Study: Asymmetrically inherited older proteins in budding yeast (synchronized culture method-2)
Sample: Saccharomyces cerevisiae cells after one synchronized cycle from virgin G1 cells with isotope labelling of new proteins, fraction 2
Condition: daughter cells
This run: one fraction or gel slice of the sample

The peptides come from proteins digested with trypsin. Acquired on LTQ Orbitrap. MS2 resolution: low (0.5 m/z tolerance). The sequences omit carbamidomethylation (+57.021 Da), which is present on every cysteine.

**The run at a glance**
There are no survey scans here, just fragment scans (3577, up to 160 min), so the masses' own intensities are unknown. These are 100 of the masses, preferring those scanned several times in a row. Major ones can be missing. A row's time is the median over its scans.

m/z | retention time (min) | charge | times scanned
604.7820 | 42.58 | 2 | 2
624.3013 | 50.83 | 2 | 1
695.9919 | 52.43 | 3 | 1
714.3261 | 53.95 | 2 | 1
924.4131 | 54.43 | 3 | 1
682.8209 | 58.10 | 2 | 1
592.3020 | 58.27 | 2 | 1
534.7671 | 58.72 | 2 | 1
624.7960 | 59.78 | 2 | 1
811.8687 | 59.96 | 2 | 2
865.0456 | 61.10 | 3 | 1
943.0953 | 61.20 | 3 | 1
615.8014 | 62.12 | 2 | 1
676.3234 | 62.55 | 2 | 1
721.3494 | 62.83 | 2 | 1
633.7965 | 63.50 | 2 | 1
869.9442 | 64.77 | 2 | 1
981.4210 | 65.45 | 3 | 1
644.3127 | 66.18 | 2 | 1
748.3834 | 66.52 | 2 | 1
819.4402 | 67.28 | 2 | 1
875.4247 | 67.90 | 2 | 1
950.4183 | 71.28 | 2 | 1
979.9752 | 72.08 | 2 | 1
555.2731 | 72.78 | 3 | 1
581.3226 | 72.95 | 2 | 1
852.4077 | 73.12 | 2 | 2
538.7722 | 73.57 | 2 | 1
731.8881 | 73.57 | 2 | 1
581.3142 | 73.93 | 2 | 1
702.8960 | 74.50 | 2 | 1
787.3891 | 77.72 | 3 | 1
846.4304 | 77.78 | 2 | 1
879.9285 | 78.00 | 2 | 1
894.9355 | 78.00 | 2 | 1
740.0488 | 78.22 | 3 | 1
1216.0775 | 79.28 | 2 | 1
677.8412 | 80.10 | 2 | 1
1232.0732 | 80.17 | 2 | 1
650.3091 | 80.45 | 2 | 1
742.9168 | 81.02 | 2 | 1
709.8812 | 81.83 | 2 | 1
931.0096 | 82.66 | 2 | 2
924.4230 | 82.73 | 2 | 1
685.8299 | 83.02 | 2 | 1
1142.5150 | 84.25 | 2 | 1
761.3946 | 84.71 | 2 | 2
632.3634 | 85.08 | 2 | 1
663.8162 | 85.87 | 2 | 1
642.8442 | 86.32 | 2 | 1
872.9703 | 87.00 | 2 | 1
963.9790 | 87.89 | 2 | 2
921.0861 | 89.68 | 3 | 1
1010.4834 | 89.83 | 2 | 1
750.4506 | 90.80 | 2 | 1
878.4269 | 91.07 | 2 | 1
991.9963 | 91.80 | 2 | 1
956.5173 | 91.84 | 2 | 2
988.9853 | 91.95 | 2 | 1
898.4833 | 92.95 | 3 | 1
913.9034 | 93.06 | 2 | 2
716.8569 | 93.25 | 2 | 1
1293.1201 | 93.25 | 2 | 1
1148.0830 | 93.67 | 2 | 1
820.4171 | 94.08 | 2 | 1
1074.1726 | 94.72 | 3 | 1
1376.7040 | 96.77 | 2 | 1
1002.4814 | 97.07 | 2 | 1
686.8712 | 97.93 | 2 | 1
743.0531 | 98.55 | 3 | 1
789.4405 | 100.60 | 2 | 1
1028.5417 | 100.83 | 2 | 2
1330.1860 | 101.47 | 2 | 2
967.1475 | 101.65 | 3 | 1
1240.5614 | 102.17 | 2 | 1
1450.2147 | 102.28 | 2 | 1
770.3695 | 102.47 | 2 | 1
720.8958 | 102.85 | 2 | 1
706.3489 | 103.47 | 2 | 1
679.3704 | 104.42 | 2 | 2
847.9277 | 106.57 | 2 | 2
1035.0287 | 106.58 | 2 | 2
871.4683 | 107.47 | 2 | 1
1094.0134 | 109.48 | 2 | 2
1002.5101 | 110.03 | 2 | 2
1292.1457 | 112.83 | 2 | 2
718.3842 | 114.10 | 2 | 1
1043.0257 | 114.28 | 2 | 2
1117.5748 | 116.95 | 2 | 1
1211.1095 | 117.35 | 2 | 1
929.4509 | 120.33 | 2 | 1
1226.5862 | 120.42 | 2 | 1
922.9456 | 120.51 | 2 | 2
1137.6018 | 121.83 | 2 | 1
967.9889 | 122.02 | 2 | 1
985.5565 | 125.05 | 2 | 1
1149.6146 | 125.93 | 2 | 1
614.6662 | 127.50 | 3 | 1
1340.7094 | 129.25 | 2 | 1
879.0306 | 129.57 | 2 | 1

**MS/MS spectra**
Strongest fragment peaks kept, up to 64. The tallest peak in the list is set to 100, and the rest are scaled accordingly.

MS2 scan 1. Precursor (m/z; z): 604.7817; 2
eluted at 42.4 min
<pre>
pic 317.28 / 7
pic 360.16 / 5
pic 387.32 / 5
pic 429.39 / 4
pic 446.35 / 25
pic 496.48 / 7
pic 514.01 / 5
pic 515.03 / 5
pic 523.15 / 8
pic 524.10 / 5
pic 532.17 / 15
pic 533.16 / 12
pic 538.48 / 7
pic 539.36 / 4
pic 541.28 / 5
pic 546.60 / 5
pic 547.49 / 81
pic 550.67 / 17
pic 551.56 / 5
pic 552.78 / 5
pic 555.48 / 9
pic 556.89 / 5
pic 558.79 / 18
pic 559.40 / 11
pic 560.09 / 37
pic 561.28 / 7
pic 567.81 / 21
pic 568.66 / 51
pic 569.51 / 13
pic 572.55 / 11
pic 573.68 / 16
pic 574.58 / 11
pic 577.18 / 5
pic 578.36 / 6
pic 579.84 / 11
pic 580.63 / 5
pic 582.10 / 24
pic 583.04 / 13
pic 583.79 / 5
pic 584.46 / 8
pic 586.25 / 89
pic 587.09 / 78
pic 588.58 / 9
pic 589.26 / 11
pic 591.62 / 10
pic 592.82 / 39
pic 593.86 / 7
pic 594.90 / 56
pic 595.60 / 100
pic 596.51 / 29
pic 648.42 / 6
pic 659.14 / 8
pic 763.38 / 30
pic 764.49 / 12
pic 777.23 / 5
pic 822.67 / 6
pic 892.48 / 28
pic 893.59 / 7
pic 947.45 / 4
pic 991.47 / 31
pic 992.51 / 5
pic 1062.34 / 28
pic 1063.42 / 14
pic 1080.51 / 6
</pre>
Matches:
- DRDNFDEVAK (almost certain)
Source protein: Enoyl-[acyl-carrier-protein] reductase, mitochondrial (ETR1, P38071)
Labelled peaks: 317.28 y3, 446.35 y4, 547.49 y9 2+, 387.32 b3, 648.42 b5, 763.38 b6, 892.48 b7, 991.47 b8, 429.39 y4-NH3, 595.60 prec-H2O 2+, 764.49 b6 isotope, 893.59 b7 isotope, 992.51 b8 isotope

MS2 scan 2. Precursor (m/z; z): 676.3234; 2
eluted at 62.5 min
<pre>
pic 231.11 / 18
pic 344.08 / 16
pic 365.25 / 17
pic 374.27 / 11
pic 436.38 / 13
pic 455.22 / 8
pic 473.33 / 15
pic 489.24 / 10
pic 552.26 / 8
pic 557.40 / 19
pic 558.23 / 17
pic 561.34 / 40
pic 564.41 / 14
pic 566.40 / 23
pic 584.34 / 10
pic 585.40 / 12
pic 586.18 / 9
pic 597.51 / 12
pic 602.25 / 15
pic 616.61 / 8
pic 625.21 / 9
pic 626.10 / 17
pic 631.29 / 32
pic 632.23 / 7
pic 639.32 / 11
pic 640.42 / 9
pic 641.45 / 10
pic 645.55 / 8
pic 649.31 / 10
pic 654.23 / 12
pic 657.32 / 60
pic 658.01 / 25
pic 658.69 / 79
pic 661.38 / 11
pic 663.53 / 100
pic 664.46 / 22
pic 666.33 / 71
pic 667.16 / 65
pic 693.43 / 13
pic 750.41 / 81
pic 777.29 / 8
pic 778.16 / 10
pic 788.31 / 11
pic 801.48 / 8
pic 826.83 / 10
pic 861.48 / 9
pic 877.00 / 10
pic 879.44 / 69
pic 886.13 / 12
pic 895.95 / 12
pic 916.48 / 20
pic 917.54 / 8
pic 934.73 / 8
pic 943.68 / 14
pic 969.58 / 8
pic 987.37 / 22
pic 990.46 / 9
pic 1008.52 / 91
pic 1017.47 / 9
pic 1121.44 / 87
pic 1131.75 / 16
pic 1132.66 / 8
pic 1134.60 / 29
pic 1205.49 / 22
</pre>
Matches:
- TEIEEGEQAFAK (almost certain)
Source protein: Actin patches distal protein 1 (APD1, P38281)
Labelled peaks: 365.25 y3, 436.38 y4, 564.41 y5, 693.43 y6, 750.41 y7, 879.44 y8, 1008.52 y9, 1121.44 y10, 561.34 y10 2+, 626.10 y11 2+, 231.11 b2, 344.08 b3, 473.33 b4, 602.25 b5, 788.31 b7, 916.48 b8, 987.37 b9, 1134.60 b10, 1205.49 b11, 861.48 y8-H2O, 990.46 y9-H2O, 455.22 b4-H2O, 584.34 b5-H2O, 917.54 b8 isotope

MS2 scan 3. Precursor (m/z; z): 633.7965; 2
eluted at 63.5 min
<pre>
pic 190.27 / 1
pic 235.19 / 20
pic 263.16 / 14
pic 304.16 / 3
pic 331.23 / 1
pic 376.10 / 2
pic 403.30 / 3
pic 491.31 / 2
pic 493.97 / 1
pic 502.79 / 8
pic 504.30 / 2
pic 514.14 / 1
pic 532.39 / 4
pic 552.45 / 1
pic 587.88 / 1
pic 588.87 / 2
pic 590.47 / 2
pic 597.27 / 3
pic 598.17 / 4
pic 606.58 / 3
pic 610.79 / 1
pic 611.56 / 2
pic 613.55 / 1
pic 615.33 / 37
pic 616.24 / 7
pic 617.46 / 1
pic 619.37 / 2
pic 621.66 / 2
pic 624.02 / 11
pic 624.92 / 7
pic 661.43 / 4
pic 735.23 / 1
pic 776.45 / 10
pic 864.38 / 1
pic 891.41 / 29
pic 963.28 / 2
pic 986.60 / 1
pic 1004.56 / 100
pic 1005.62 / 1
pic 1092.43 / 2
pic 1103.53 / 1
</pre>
Matches:
- YVLDDEEVER (almost certain)
Source protein: Periodic tryptophan protein 1 (PWP1, P21304)
Labelled peaks: 304.16 y2, 403.30 y3, 532.39 y4, 661.43 y5, 776.45 y6, 891.41 y7, 1004.56 y8, 502.79 y8 2+, 263.16 b2, 376.10 b3, 491.31 b4, 606.58 b5, 864.38 b7, 963.28 b8, 235.19 a2, 1005.62 y8 isotope

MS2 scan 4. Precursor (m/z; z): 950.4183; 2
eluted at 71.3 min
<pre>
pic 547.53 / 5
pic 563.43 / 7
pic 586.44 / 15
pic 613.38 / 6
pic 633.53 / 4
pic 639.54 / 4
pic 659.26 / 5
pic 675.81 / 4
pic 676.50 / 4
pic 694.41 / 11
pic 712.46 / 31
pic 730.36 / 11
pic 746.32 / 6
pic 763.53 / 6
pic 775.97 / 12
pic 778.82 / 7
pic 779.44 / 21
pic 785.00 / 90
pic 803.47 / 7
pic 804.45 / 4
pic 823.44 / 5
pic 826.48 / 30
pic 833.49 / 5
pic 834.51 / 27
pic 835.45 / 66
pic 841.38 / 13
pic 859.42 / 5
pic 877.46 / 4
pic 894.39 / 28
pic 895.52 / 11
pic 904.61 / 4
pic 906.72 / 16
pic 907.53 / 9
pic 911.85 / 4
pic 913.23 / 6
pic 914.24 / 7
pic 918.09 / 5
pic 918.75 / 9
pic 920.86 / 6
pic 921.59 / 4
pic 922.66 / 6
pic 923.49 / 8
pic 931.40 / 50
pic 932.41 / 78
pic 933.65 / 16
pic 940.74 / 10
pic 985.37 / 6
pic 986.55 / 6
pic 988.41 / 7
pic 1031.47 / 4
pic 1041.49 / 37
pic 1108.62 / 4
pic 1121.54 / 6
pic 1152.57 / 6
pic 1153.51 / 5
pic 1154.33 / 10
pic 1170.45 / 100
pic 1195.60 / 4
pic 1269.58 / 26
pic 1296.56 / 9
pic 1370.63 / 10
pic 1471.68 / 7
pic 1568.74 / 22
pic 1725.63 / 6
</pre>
Matches:
- TETPTTVEFDSEQMER (almost certain)
Source protein: Sugar utilization regulatory protein IMP2 (IMP2', P32351)
Labelled peaks: 563.43 y4, 779.44 y6, 894.39 y7, 1041.49 y8, 1170.45 y9, 1269.58 y10, 1370.63 y11, 1471.68 y12, 1568.74 y13, 785.00 y13 2+, 835.45 y14 2+, 730.36 b7, 859.42 b8, 1121.54 b10, 1725.63 b15, 877.46 y7-NH3, 1152.57 y9-H2O, 775.97 y13-H2O 2+, 826.48 y14-H2O 2+, 613.38 b6-H2O, 712.46 b7-H2O, 841.38 b8-H2O, 988.41 b9-H2O, 895.52 y7 isotope

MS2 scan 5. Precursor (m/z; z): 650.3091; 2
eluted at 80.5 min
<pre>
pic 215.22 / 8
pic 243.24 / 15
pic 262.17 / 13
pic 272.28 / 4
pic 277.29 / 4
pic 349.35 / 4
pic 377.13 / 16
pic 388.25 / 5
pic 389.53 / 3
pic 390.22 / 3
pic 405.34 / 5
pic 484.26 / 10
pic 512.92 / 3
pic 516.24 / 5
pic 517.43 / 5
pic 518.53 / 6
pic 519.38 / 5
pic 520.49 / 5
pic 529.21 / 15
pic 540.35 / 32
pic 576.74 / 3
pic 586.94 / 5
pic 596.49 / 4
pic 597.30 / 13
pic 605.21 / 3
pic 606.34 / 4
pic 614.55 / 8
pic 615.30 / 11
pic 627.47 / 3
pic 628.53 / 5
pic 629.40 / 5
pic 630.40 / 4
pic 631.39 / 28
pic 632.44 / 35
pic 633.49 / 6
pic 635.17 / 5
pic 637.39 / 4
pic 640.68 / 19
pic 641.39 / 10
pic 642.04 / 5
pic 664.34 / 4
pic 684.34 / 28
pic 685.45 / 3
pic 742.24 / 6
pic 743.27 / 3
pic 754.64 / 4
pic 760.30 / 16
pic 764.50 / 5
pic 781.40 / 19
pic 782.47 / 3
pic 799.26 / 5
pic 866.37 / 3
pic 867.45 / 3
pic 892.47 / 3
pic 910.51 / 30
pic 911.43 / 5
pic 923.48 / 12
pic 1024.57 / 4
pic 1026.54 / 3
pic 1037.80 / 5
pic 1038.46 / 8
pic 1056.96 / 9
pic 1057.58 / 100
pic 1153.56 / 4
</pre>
Matches:
- LEFEQLYDDK (almost certain)
Source protein: Serine/threonine-protein phosphatase T (PPT1, P53043)
Labelled peaks: 262.17 y2, 377.13 y3, 540.35 y4, 781.40 y6, 910.51 y7, 1057.58 y8, 529.21 y8 2+, 243.24 b2, 390.22 b3, 760.30 b6, 923.48 b7, 1038.46 b8, 1153.56 b9, 892.47 y7-H2O, 215.22 a2, 641.39 prec-H2O 2+, 782.47 y6 isotope, 911.43 y7 isotope

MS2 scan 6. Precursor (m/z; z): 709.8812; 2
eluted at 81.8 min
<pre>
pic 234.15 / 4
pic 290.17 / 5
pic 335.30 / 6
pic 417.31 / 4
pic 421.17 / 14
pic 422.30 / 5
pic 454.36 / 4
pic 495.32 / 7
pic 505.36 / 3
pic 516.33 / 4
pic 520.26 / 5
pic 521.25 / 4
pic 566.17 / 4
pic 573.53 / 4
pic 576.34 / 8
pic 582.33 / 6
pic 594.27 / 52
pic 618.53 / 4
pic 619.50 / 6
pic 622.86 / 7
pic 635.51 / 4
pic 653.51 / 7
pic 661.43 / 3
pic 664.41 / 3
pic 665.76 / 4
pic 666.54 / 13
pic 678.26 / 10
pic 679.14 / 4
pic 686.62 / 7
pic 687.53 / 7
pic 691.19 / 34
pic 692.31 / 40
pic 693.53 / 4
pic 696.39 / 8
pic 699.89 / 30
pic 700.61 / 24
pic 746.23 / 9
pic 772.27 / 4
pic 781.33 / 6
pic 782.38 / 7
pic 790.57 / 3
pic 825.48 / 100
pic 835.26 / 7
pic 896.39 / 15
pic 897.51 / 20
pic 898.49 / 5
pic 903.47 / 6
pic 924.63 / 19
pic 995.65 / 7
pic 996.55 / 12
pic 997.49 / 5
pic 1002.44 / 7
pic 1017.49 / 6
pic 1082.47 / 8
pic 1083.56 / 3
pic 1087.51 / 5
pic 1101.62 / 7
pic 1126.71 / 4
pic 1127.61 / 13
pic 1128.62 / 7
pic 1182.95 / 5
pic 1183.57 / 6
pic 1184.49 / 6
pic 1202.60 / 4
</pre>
Matches:
- DTDYVPIVVVGNK (almost certain)
Source protein: Ras-like protein 2 (RAS2, P01120)
Labelled peaks: 417.31 y4, 516.33 y5, 825.48 y8, 924.63 y9, 1202.60 y11, 495.32 b4, 594.27 b5, 691.19 b6, 903.47 b8, 1002.44 b9, 1101.62 b10, 576.34 b5-H2O, 566.17 a5, 700.61 prec-H2O 2+

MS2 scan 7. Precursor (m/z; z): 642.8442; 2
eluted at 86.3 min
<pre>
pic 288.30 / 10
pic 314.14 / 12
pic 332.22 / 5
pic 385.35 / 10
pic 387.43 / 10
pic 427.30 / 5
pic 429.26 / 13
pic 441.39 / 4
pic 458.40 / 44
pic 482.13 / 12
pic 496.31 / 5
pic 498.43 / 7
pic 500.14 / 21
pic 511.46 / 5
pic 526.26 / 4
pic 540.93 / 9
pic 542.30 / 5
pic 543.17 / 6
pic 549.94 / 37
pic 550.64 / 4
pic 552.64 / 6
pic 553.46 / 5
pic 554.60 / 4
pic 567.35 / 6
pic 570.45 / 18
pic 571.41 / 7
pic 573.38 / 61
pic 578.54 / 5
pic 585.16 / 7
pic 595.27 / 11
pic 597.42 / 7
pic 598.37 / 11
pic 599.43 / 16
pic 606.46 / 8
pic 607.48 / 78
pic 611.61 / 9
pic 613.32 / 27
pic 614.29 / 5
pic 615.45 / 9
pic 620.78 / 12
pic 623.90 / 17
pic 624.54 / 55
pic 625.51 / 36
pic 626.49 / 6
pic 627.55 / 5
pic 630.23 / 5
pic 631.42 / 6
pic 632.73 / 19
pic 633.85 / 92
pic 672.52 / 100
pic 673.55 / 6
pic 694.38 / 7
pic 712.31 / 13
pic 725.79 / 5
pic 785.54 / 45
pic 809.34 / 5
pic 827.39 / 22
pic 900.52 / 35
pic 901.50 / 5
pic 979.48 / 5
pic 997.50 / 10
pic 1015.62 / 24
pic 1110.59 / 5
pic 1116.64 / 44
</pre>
Matches:
- APTDDIVDAVIR (almost certain)
Source protein: Probable ATP-dependent RNA helicase DHR2 (DHR2, P36009)
Labelled peaks: 288.30 y2, 387.43 y3, 458.40 y4, 573.38 y5, 672.52 y6, 785.54 y7, 900.52 y8, 1015.62 y9, 1116.64 y10, 607.48 y11 2+, 385.35 b4, 500.14 b5, 613.32 b6, 712.31 b7, 827.39 b8, 997.50 b10, 1110.59 b11, 441.39 y4-NH3, 598.37 y11-H2O 2+, 482.13 b5-H2O, 595.27 b6-H2O, 694.38 b7-H2O, 809.34 b8-H2O, 979.48 b10-H2O, 633.85 prec-H2O 2+, 614.29 b6 isotope, 673.55 y6 isotope, 901.50 y8 isotope

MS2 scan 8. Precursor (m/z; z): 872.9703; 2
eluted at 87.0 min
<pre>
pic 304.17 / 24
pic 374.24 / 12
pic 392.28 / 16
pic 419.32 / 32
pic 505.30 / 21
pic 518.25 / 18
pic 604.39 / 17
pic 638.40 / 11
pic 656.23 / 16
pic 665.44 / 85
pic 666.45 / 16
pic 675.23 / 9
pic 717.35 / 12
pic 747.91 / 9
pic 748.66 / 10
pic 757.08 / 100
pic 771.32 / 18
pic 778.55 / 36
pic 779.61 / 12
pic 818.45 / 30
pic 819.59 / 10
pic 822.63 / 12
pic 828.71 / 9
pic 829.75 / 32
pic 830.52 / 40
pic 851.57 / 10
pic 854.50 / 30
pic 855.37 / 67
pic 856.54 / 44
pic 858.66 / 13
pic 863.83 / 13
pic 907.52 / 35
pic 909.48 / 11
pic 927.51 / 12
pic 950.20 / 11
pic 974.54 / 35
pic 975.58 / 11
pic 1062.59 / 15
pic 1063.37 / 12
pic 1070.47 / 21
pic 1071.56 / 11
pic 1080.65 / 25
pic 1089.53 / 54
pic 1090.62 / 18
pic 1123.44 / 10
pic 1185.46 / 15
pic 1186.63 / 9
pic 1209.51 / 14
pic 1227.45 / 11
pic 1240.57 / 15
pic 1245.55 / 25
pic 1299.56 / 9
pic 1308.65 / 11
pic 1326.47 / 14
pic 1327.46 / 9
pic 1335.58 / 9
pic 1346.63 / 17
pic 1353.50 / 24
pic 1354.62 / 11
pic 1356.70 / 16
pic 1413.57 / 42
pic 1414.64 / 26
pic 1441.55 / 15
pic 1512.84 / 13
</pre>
Matches:
- VAVETGVDGVDVVIGTSK (almost certain)
Source protein: Homocitrate synthase, mitochondrial (LYS21, Q12122) (or a close relative)
Labelled peaks: 392.28 y4, 505.30 y5, 604.39 y6, 818.45 y8, 974.54 y10, 1089.53 y11, 1245.55 y13, 1346.63 y14, 656.23 b7, 771.32 b8, 927.51 b10, 1240.57 b13, 374.24 y4-H2O, 909.48 b10-H2O, 1123.44 b12-H2O, 1335.58 b14-H2O, 863.83 prec-H2O 2+, 819.59 y8 isotope, 975.58 y10 isotope, 1090.62 y11 isotope

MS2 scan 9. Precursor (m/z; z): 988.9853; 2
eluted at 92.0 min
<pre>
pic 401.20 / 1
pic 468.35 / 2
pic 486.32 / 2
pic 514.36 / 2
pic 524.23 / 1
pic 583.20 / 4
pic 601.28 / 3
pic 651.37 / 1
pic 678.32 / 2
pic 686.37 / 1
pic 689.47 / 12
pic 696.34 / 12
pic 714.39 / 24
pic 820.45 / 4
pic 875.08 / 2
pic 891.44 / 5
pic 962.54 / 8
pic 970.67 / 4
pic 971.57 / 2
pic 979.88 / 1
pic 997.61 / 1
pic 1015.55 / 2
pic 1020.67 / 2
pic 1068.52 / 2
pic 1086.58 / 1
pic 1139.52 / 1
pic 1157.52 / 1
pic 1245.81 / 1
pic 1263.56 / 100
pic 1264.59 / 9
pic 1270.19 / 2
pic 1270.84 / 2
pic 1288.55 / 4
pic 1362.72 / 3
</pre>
Matches:
- IDLGDTVPGFAAMPESAASK (highly likely)
Source protein: Ceramide synthase LAG1 (LAG1, P38703)
Labelled peaks: 689.47 y7, 820.45 y8, 891.44 y9, 962.54 y10, 1263.56 y13, 1362.72 y14, 714.39 b7, 1015.55 b10, 1086.58 b11, 1288.55 b13, 696.34 b7-H2O, 1264.59 y13 isotope

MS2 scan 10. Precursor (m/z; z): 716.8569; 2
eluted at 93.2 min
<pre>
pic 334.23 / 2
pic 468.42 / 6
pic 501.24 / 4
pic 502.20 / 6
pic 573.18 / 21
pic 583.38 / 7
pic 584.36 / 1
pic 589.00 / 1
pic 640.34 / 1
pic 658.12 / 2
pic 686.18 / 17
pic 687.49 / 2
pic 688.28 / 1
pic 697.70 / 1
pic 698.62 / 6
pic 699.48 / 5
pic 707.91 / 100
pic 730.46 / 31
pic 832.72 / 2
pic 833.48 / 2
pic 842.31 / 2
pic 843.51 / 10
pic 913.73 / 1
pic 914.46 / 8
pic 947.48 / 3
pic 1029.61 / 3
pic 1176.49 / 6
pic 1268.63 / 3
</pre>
Matches:
- QQFDAIFDSLDK(+6.02) (almost certain)
Source protein: EH domain-containing and endocytosis protein 1 (EDE1, P34216)
Labelled peaks: 468.42 y4, 583.38 y5, 730.46 y6, 843.51 y7, 914.46 y8, 1029.61 y9, 501.24 b4-H2O, 502.20 b4-NH3, 573.18 b5-NH3, 686.18 b6-NH3, 833.48 b7-NH3, 947.48 b8-H2O, 707.91 prec-H2O 2+, 584.36 y5 isotope

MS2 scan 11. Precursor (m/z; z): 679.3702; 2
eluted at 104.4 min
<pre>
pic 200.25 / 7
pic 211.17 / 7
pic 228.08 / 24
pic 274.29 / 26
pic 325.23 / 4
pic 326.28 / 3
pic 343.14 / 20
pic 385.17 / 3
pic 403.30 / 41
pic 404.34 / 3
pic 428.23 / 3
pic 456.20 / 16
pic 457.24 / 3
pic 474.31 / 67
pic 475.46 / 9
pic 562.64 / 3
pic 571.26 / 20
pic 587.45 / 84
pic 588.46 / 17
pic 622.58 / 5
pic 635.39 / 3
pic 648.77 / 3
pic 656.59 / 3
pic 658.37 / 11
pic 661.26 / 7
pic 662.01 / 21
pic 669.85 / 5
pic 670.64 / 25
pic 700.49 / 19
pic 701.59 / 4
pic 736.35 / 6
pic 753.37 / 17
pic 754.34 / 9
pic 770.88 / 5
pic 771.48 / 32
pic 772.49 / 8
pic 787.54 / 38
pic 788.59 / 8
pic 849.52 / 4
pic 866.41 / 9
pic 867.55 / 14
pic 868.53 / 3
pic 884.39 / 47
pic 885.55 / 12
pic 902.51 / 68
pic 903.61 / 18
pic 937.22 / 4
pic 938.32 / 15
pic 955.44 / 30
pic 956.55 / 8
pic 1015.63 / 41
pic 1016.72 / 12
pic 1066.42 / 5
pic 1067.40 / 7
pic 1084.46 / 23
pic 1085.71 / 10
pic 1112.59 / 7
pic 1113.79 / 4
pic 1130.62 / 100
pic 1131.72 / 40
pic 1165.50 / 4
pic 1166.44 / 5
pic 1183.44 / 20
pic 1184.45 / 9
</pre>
Matches:
- NLDLDSIIAEVR (almost certain)
Labelled peaks: 274.29 y2, 403.30 y3, 474.31 y4, 587.45 y5, 700.49 y6, 787.54 y7, 902.51 y8, 1015.63 y9, 1130.62 y10, 622.58 y11 2+, 228.08 b2, 343.14 b3, 456.20 b4, 571.26 b5, 658.37 b6, 771.48 b7, 884.39 b8, 955.44 b9, 1084.46 b10, 1183.44 b11, 1112.59 y10-H2O, 211.17 b2-NH3, 325.23 b3-H2O, 753.37 b7-H2O, 866.41 b8-H2O, 867.55 b8-NH3, 1066.42 b10-H2O, 1067.40 b10-NH3, 1165.50 b11-H2O, 200.25 a2, 428.23 a4, 670.64 prec-H2O 2+, 404.34 y3 isotope, 475.46 y4 isotope, 588.46 y5 isotope, 701.59 y6 isotope, 772.49 b7 isotope, 788.59 y7 isotope, 868.53 b8-NH3 isotope, 885.55 b8 isotope, 903.61 y8 isotope, 956.55 b9 isotope, 1016.72 y9 isotope, 1131.72 y10 isotope, 1184.45 b11 isotope

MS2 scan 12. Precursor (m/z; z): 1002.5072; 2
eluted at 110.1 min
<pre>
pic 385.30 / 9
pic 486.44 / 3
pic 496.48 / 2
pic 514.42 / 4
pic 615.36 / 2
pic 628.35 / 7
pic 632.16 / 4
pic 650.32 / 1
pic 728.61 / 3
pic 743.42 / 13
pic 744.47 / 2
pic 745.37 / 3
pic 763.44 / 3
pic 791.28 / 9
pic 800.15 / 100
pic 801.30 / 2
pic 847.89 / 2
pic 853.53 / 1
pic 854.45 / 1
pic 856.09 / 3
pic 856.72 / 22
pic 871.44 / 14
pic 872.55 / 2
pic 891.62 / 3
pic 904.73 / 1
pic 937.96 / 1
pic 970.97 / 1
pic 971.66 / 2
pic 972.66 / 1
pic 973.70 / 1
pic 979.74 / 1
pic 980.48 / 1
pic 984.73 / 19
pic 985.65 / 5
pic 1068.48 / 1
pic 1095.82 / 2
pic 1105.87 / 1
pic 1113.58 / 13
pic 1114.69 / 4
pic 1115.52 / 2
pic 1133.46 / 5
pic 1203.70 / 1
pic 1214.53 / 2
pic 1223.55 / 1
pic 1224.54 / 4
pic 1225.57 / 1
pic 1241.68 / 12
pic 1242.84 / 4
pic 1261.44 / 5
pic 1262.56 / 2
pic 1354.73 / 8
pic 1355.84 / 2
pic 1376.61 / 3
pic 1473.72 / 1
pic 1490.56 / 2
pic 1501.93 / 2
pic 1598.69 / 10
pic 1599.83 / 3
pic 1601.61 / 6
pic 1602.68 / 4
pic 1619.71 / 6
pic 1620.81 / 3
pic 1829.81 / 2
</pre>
Matches:
- EYLPFLQELQDNEPLR (almost certain)
Source protein: Elongator complex protein 1 (IKI3, Q06706)
Labelled peaks: 385.30 y3, 514.42 y4, 628.35 y5, 743.42 y6, 871.44 y7, 984.73 y8, 1113.58 y9, 1241.68 y10, 1354.73 y11, 1598.69 y13, 800.15 y13 2+, 856.72 y14 2+, 650.32 b5, 763.44 b6, 891.62 b7, 1376.61 b11, 1619.71 b13, 1224.54 y10-NH3, 745.37 b6-H2O, 1473.72 b12-NH3, 744.47 y6 isotope, 872.55 y7 isotope, 985.65 y8 isotope, 1114.69 y9 isotope, 1225.57 y10-NH3 isotope, 1242.84 y10 isotope, 1355.84 y11 isotope, 1599.83 y13 isotope, 1620.81 b13 isotope

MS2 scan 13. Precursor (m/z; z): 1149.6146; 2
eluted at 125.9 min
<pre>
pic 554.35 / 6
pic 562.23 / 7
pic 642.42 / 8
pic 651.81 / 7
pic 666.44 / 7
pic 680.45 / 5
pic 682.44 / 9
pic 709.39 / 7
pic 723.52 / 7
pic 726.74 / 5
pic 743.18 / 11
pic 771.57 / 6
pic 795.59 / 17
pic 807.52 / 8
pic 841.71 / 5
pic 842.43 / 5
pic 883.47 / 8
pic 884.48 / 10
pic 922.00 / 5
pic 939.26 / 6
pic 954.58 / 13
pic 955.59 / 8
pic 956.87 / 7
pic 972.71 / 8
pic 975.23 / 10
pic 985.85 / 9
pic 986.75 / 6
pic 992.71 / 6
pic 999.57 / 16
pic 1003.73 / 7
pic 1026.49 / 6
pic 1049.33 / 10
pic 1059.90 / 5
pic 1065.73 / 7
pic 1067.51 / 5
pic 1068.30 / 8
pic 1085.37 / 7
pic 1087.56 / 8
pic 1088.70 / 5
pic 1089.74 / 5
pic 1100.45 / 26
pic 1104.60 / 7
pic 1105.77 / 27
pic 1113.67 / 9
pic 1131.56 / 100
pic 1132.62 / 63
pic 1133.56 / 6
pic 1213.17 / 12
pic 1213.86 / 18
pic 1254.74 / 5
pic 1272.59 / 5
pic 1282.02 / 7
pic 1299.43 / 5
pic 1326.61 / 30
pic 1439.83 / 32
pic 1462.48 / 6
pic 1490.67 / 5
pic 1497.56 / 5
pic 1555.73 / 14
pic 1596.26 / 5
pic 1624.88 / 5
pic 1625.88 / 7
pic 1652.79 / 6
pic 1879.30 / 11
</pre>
Matches:
- QLTDSTGGVLLLTDAFSTAIFK (highly likely)
Source protein: Protein transport protein SEC23 (SEC23, P15303)
Labelled peaks: 666.44 y6, 884.48 y8, 999.57 y9, 1100.45 y10, 1213.86 y11, 1326.61 y12, 1439.83 y13, 1652.79 y16, 972.71 b10, 562.23 y5-NH3, 795.59 y7-H2O, 743.18 b8-NH3, 842.43 b9-NH3, 954.58 b10-H2O, 1067.51 b11-H2O

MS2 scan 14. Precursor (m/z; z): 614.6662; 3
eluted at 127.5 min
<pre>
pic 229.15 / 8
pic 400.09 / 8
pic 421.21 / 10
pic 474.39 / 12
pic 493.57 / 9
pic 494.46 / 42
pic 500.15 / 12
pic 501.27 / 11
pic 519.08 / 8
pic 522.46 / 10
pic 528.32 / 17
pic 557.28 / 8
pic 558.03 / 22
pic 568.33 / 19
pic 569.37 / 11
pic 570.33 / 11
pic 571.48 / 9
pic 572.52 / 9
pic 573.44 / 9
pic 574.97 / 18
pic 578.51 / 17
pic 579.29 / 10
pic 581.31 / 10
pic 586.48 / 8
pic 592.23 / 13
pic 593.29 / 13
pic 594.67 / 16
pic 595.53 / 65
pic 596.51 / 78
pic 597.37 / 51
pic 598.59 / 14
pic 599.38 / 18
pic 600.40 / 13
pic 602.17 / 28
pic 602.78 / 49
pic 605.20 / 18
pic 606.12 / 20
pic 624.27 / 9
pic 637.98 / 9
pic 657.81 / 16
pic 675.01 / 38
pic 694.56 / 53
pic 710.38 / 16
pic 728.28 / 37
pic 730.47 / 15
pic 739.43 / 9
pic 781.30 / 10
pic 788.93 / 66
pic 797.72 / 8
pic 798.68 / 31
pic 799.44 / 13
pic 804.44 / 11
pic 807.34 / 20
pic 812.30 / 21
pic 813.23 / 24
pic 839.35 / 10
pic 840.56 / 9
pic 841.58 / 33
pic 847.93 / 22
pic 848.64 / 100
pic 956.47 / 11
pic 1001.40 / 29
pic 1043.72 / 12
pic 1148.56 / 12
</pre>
Matches:
- VESIVAEASDFVTEVLK(+6.02) (almost certain)
Source protein: Protein SCP160 (SCP160, P06105)
Labelled peaks: 494.46 y4, 595.53 y5, 694.56 y6, 841.58 y7, 956.47 y8, 1043.72 y9, 522.46 y9 2+, 558.03 y10 2+, 657.81 y12 2+, 807.34 y15 2+, 229.15 b2, 528.32 b5, 599.38 b6, 728.28 b7, 1001.40 b10, 1148.56 b11, 574.97 b11 2+, 624.27 b12 2+, 675.01 b13 2+, 739.43 b14 2+, 788.93 b15 2+, 581.31 b6-H2O, 710.38 b7-H2O

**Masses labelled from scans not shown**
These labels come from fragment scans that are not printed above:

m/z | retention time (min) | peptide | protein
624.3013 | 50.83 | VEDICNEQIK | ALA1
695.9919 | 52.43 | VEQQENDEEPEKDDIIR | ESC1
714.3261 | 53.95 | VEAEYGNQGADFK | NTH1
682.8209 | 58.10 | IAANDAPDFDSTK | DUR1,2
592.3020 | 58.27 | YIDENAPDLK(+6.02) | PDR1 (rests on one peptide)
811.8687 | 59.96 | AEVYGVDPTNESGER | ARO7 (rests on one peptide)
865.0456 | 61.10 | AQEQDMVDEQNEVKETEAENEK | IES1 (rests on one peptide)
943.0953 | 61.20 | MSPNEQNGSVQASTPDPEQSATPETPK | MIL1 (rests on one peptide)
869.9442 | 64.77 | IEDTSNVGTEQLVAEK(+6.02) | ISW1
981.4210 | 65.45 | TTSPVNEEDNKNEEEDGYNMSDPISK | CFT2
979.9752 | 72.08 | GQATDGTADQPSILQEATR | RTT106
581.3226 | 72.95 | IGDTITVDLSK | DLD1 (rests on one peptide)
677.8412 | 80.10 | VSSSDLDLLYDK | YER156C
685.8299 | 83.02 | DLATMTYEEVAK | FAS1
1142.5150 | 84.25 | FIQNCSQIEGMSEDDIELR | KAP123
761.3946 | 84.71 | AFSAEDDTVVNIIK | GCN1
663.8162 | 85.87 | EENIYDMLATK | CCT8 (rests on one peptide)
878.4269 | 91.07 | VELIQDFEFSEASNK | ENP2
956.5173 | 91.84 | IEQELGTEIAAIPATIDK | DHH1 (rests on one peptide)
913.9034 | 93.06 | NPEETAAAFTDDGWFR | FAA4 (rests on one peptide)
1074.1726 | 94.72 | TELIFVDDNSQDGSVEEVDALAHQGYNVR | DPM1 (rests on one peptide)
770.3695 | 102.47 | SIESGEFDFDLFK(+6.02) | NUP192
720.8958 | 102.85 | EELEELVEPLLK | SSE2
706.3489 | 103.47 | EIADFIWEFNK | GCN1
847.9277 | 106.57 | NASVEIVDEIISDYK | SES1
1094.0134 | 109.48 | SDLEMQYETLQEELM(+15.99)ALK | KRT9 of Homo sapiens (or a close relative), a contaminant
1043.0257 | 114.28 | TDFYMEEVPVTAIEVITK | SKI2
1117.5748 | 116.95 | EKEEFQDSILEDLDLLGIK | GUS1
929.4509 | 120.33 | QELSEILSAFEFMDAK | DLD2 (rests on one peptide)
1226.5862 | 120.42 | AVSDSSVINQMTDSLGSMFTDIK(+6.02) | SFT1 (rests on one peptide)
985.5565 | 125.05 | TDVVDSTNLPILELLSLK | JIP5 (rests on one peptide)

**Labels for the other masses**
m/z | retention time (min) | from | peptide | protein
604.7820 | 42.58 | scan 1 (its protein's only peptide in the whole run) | DRDNFDEVAK | ETR1 (rests on one peptide)
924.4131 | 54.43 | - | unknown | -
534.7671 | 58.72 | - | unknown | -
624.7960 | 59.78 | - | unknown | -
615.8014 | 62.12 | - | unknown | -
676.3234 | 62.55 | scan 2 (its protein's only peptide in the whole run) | TEIEEGEQAFAK | APD1 (rests on one peptide)
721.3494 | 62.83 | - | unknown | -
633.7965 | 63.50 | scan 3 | YVLDDEEVER | PWP1
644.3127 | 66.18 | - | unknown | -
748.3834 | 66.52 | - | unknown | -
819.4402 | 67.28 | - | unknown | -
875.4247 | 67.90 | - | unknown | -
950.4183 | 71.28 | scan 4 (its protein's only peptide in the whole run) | TETPTTVEFDSEQMER | IMP2' (rests on one peptide)
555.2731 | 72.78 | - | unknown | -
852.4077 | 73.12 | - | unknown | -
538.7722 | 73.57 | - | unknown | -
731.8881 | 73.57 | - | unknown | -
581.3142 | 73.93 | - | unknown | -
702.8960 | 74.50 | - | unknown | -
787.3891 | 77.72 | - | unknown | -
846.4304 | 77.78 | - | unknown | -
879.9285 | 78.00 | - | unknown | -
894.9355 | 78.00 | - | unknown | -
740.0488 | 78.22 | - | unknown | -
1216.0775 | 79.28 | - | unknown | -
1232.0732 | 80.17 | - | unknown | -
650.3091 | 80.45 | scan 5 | LEFEQLYDDK | PPT1
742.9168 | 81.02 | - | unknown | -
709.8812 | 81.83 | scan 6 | DTDYVPIVVVGNK | RAS2
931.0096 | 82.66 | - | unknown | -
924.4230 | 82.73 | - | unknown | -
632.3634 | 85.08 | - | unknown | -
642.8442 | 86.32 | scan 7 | APTDDIVDAVIR | DHR2
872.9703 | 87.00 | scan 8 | VAVETGVDGVDVVIGTSK | LYS21 (or a close relative)
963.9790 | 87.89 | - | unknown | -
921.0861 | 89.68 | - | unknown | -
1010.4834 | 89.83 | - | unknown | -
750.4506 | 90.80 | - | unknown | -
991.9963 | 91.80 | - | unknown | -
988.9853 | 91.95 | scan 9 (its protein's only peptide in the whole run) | IDLGDTVPGFAAMPESAASK | LAG1 (rests on one peptide)
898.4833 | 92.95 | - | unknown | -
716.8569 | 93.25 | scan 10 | QQFDAIFDSLDK(+6.02) | EDE1
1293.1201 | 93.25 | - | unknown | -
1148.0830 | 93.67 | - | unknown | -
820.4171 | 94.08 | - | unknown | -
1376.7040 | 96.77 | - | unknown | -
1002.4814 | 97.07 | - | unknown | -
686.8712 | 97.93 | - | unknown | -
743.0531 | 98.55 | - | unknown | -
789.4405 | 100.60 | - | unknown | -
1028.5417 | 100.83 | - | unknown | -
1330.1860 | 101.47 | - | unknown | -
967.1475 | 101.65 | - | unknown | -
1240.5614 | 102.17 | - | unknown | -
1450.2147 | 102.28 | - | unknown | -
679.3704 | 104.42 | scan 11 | NLDLDSIIAEVR | -
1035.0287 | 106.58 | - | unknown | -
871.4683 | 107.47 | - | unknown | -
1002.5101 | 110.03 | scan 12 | EYLPFLQELQDNEPLR | IKI3
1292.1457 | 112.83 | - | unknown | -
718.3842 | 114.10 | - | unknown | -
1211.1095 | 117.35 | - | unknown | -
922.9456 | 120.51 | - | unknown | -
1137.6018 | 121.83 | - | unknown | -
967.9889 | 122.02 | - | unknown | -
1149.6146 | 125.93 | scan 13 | QLTDSTGGVLLLTDAFSTAIFK | SEC23
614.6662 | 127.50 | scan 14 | VESIVAEASDFVTEVLK(+6.02) | SCP160
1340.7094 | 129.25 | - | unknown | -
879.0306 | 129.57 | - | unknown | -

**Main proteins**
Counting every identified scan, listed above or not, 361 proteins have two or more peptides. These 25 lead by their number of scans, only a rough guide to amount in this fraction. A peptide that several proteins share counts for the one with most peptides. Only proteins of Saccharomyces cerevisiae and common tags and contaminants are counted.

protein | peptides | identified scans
Large ribosomal subunit protein uL3 (RPL3, P14126) | 2 | 62
Pyruvate decarboxylase isozyme 1 (PDC1, P06169) | 2 | 36
Elongation factor 2 (EFT1, P32324) | 10 | 26
Enolase 2 (ENO2, P00925) (or a close relative) | 2 | 26
Glyceraldehyde-3-phosphate dehydrogenase 3 (TDH3, P00359) | 4 | 24
Keratin, type II cytoskeletal 1 (KRT1, P04264, Homo sapiens), a common contaminant | 6 | 23
Peroxiredoxin AHP1 (AHP1, P38013) | 3 | 22
Ribosome-associated molecular chaperone SSB2 (SSB2, P40150) (or a close relative) | 9 | 19
Pyruvate kinase 1 (CDC19, P00549) | 5 | 17
Heat shock protein SSA2 (SSA2, P10592) | 9 | 16
Keratin, type I cytoskeletal 10 (KRT10, P13645, Homo sapiens), a common contaminant | 7 | 16
Large ribosomal subunit protein uL11A (RPL12A, P0CX53) | 2 | 13
Phosphoglycerate mutase 1 (GPM1, P00950) | 2 | 12
ATP-dependent molecular chaperone HSC82 (HSC82, P15108) | 8 | 11
Keratin, type I cytoskeletal 9 (KRT9, P35527, Homo sapiens), a common contaminant | 5 | 11
Fatty acid synthase subunit beta (FAS1, P07149) | 8 | 10
eIF-2-alpha kinase activator GCN1 (GCN1, P33892) | 8 | 9
Phosphoglycerate kinase (PGK1, P00560) | 5 | 9
Multifunctional protein URA2 (URA2, P07259) | 8 | 8
Glycine--tRNA ligase 1, mitochondrial (GRS1, P38088) | 7 | 8
ATP-dependent 6-phosphofructokinase subunit alpha (PFK1, P16861) | 6 | 8
Elongation factor 3A (YEF3, P16521) | 5 | 8
Large ribosomal subunit protein eL22A (RPL22A, P05749) | 2 | 8
Acetyl-CoA carboxylase (ACC1, Q00955) | 7 | 7
Protein transport protein SEC31 (SEC31, P38968) | 7 | 7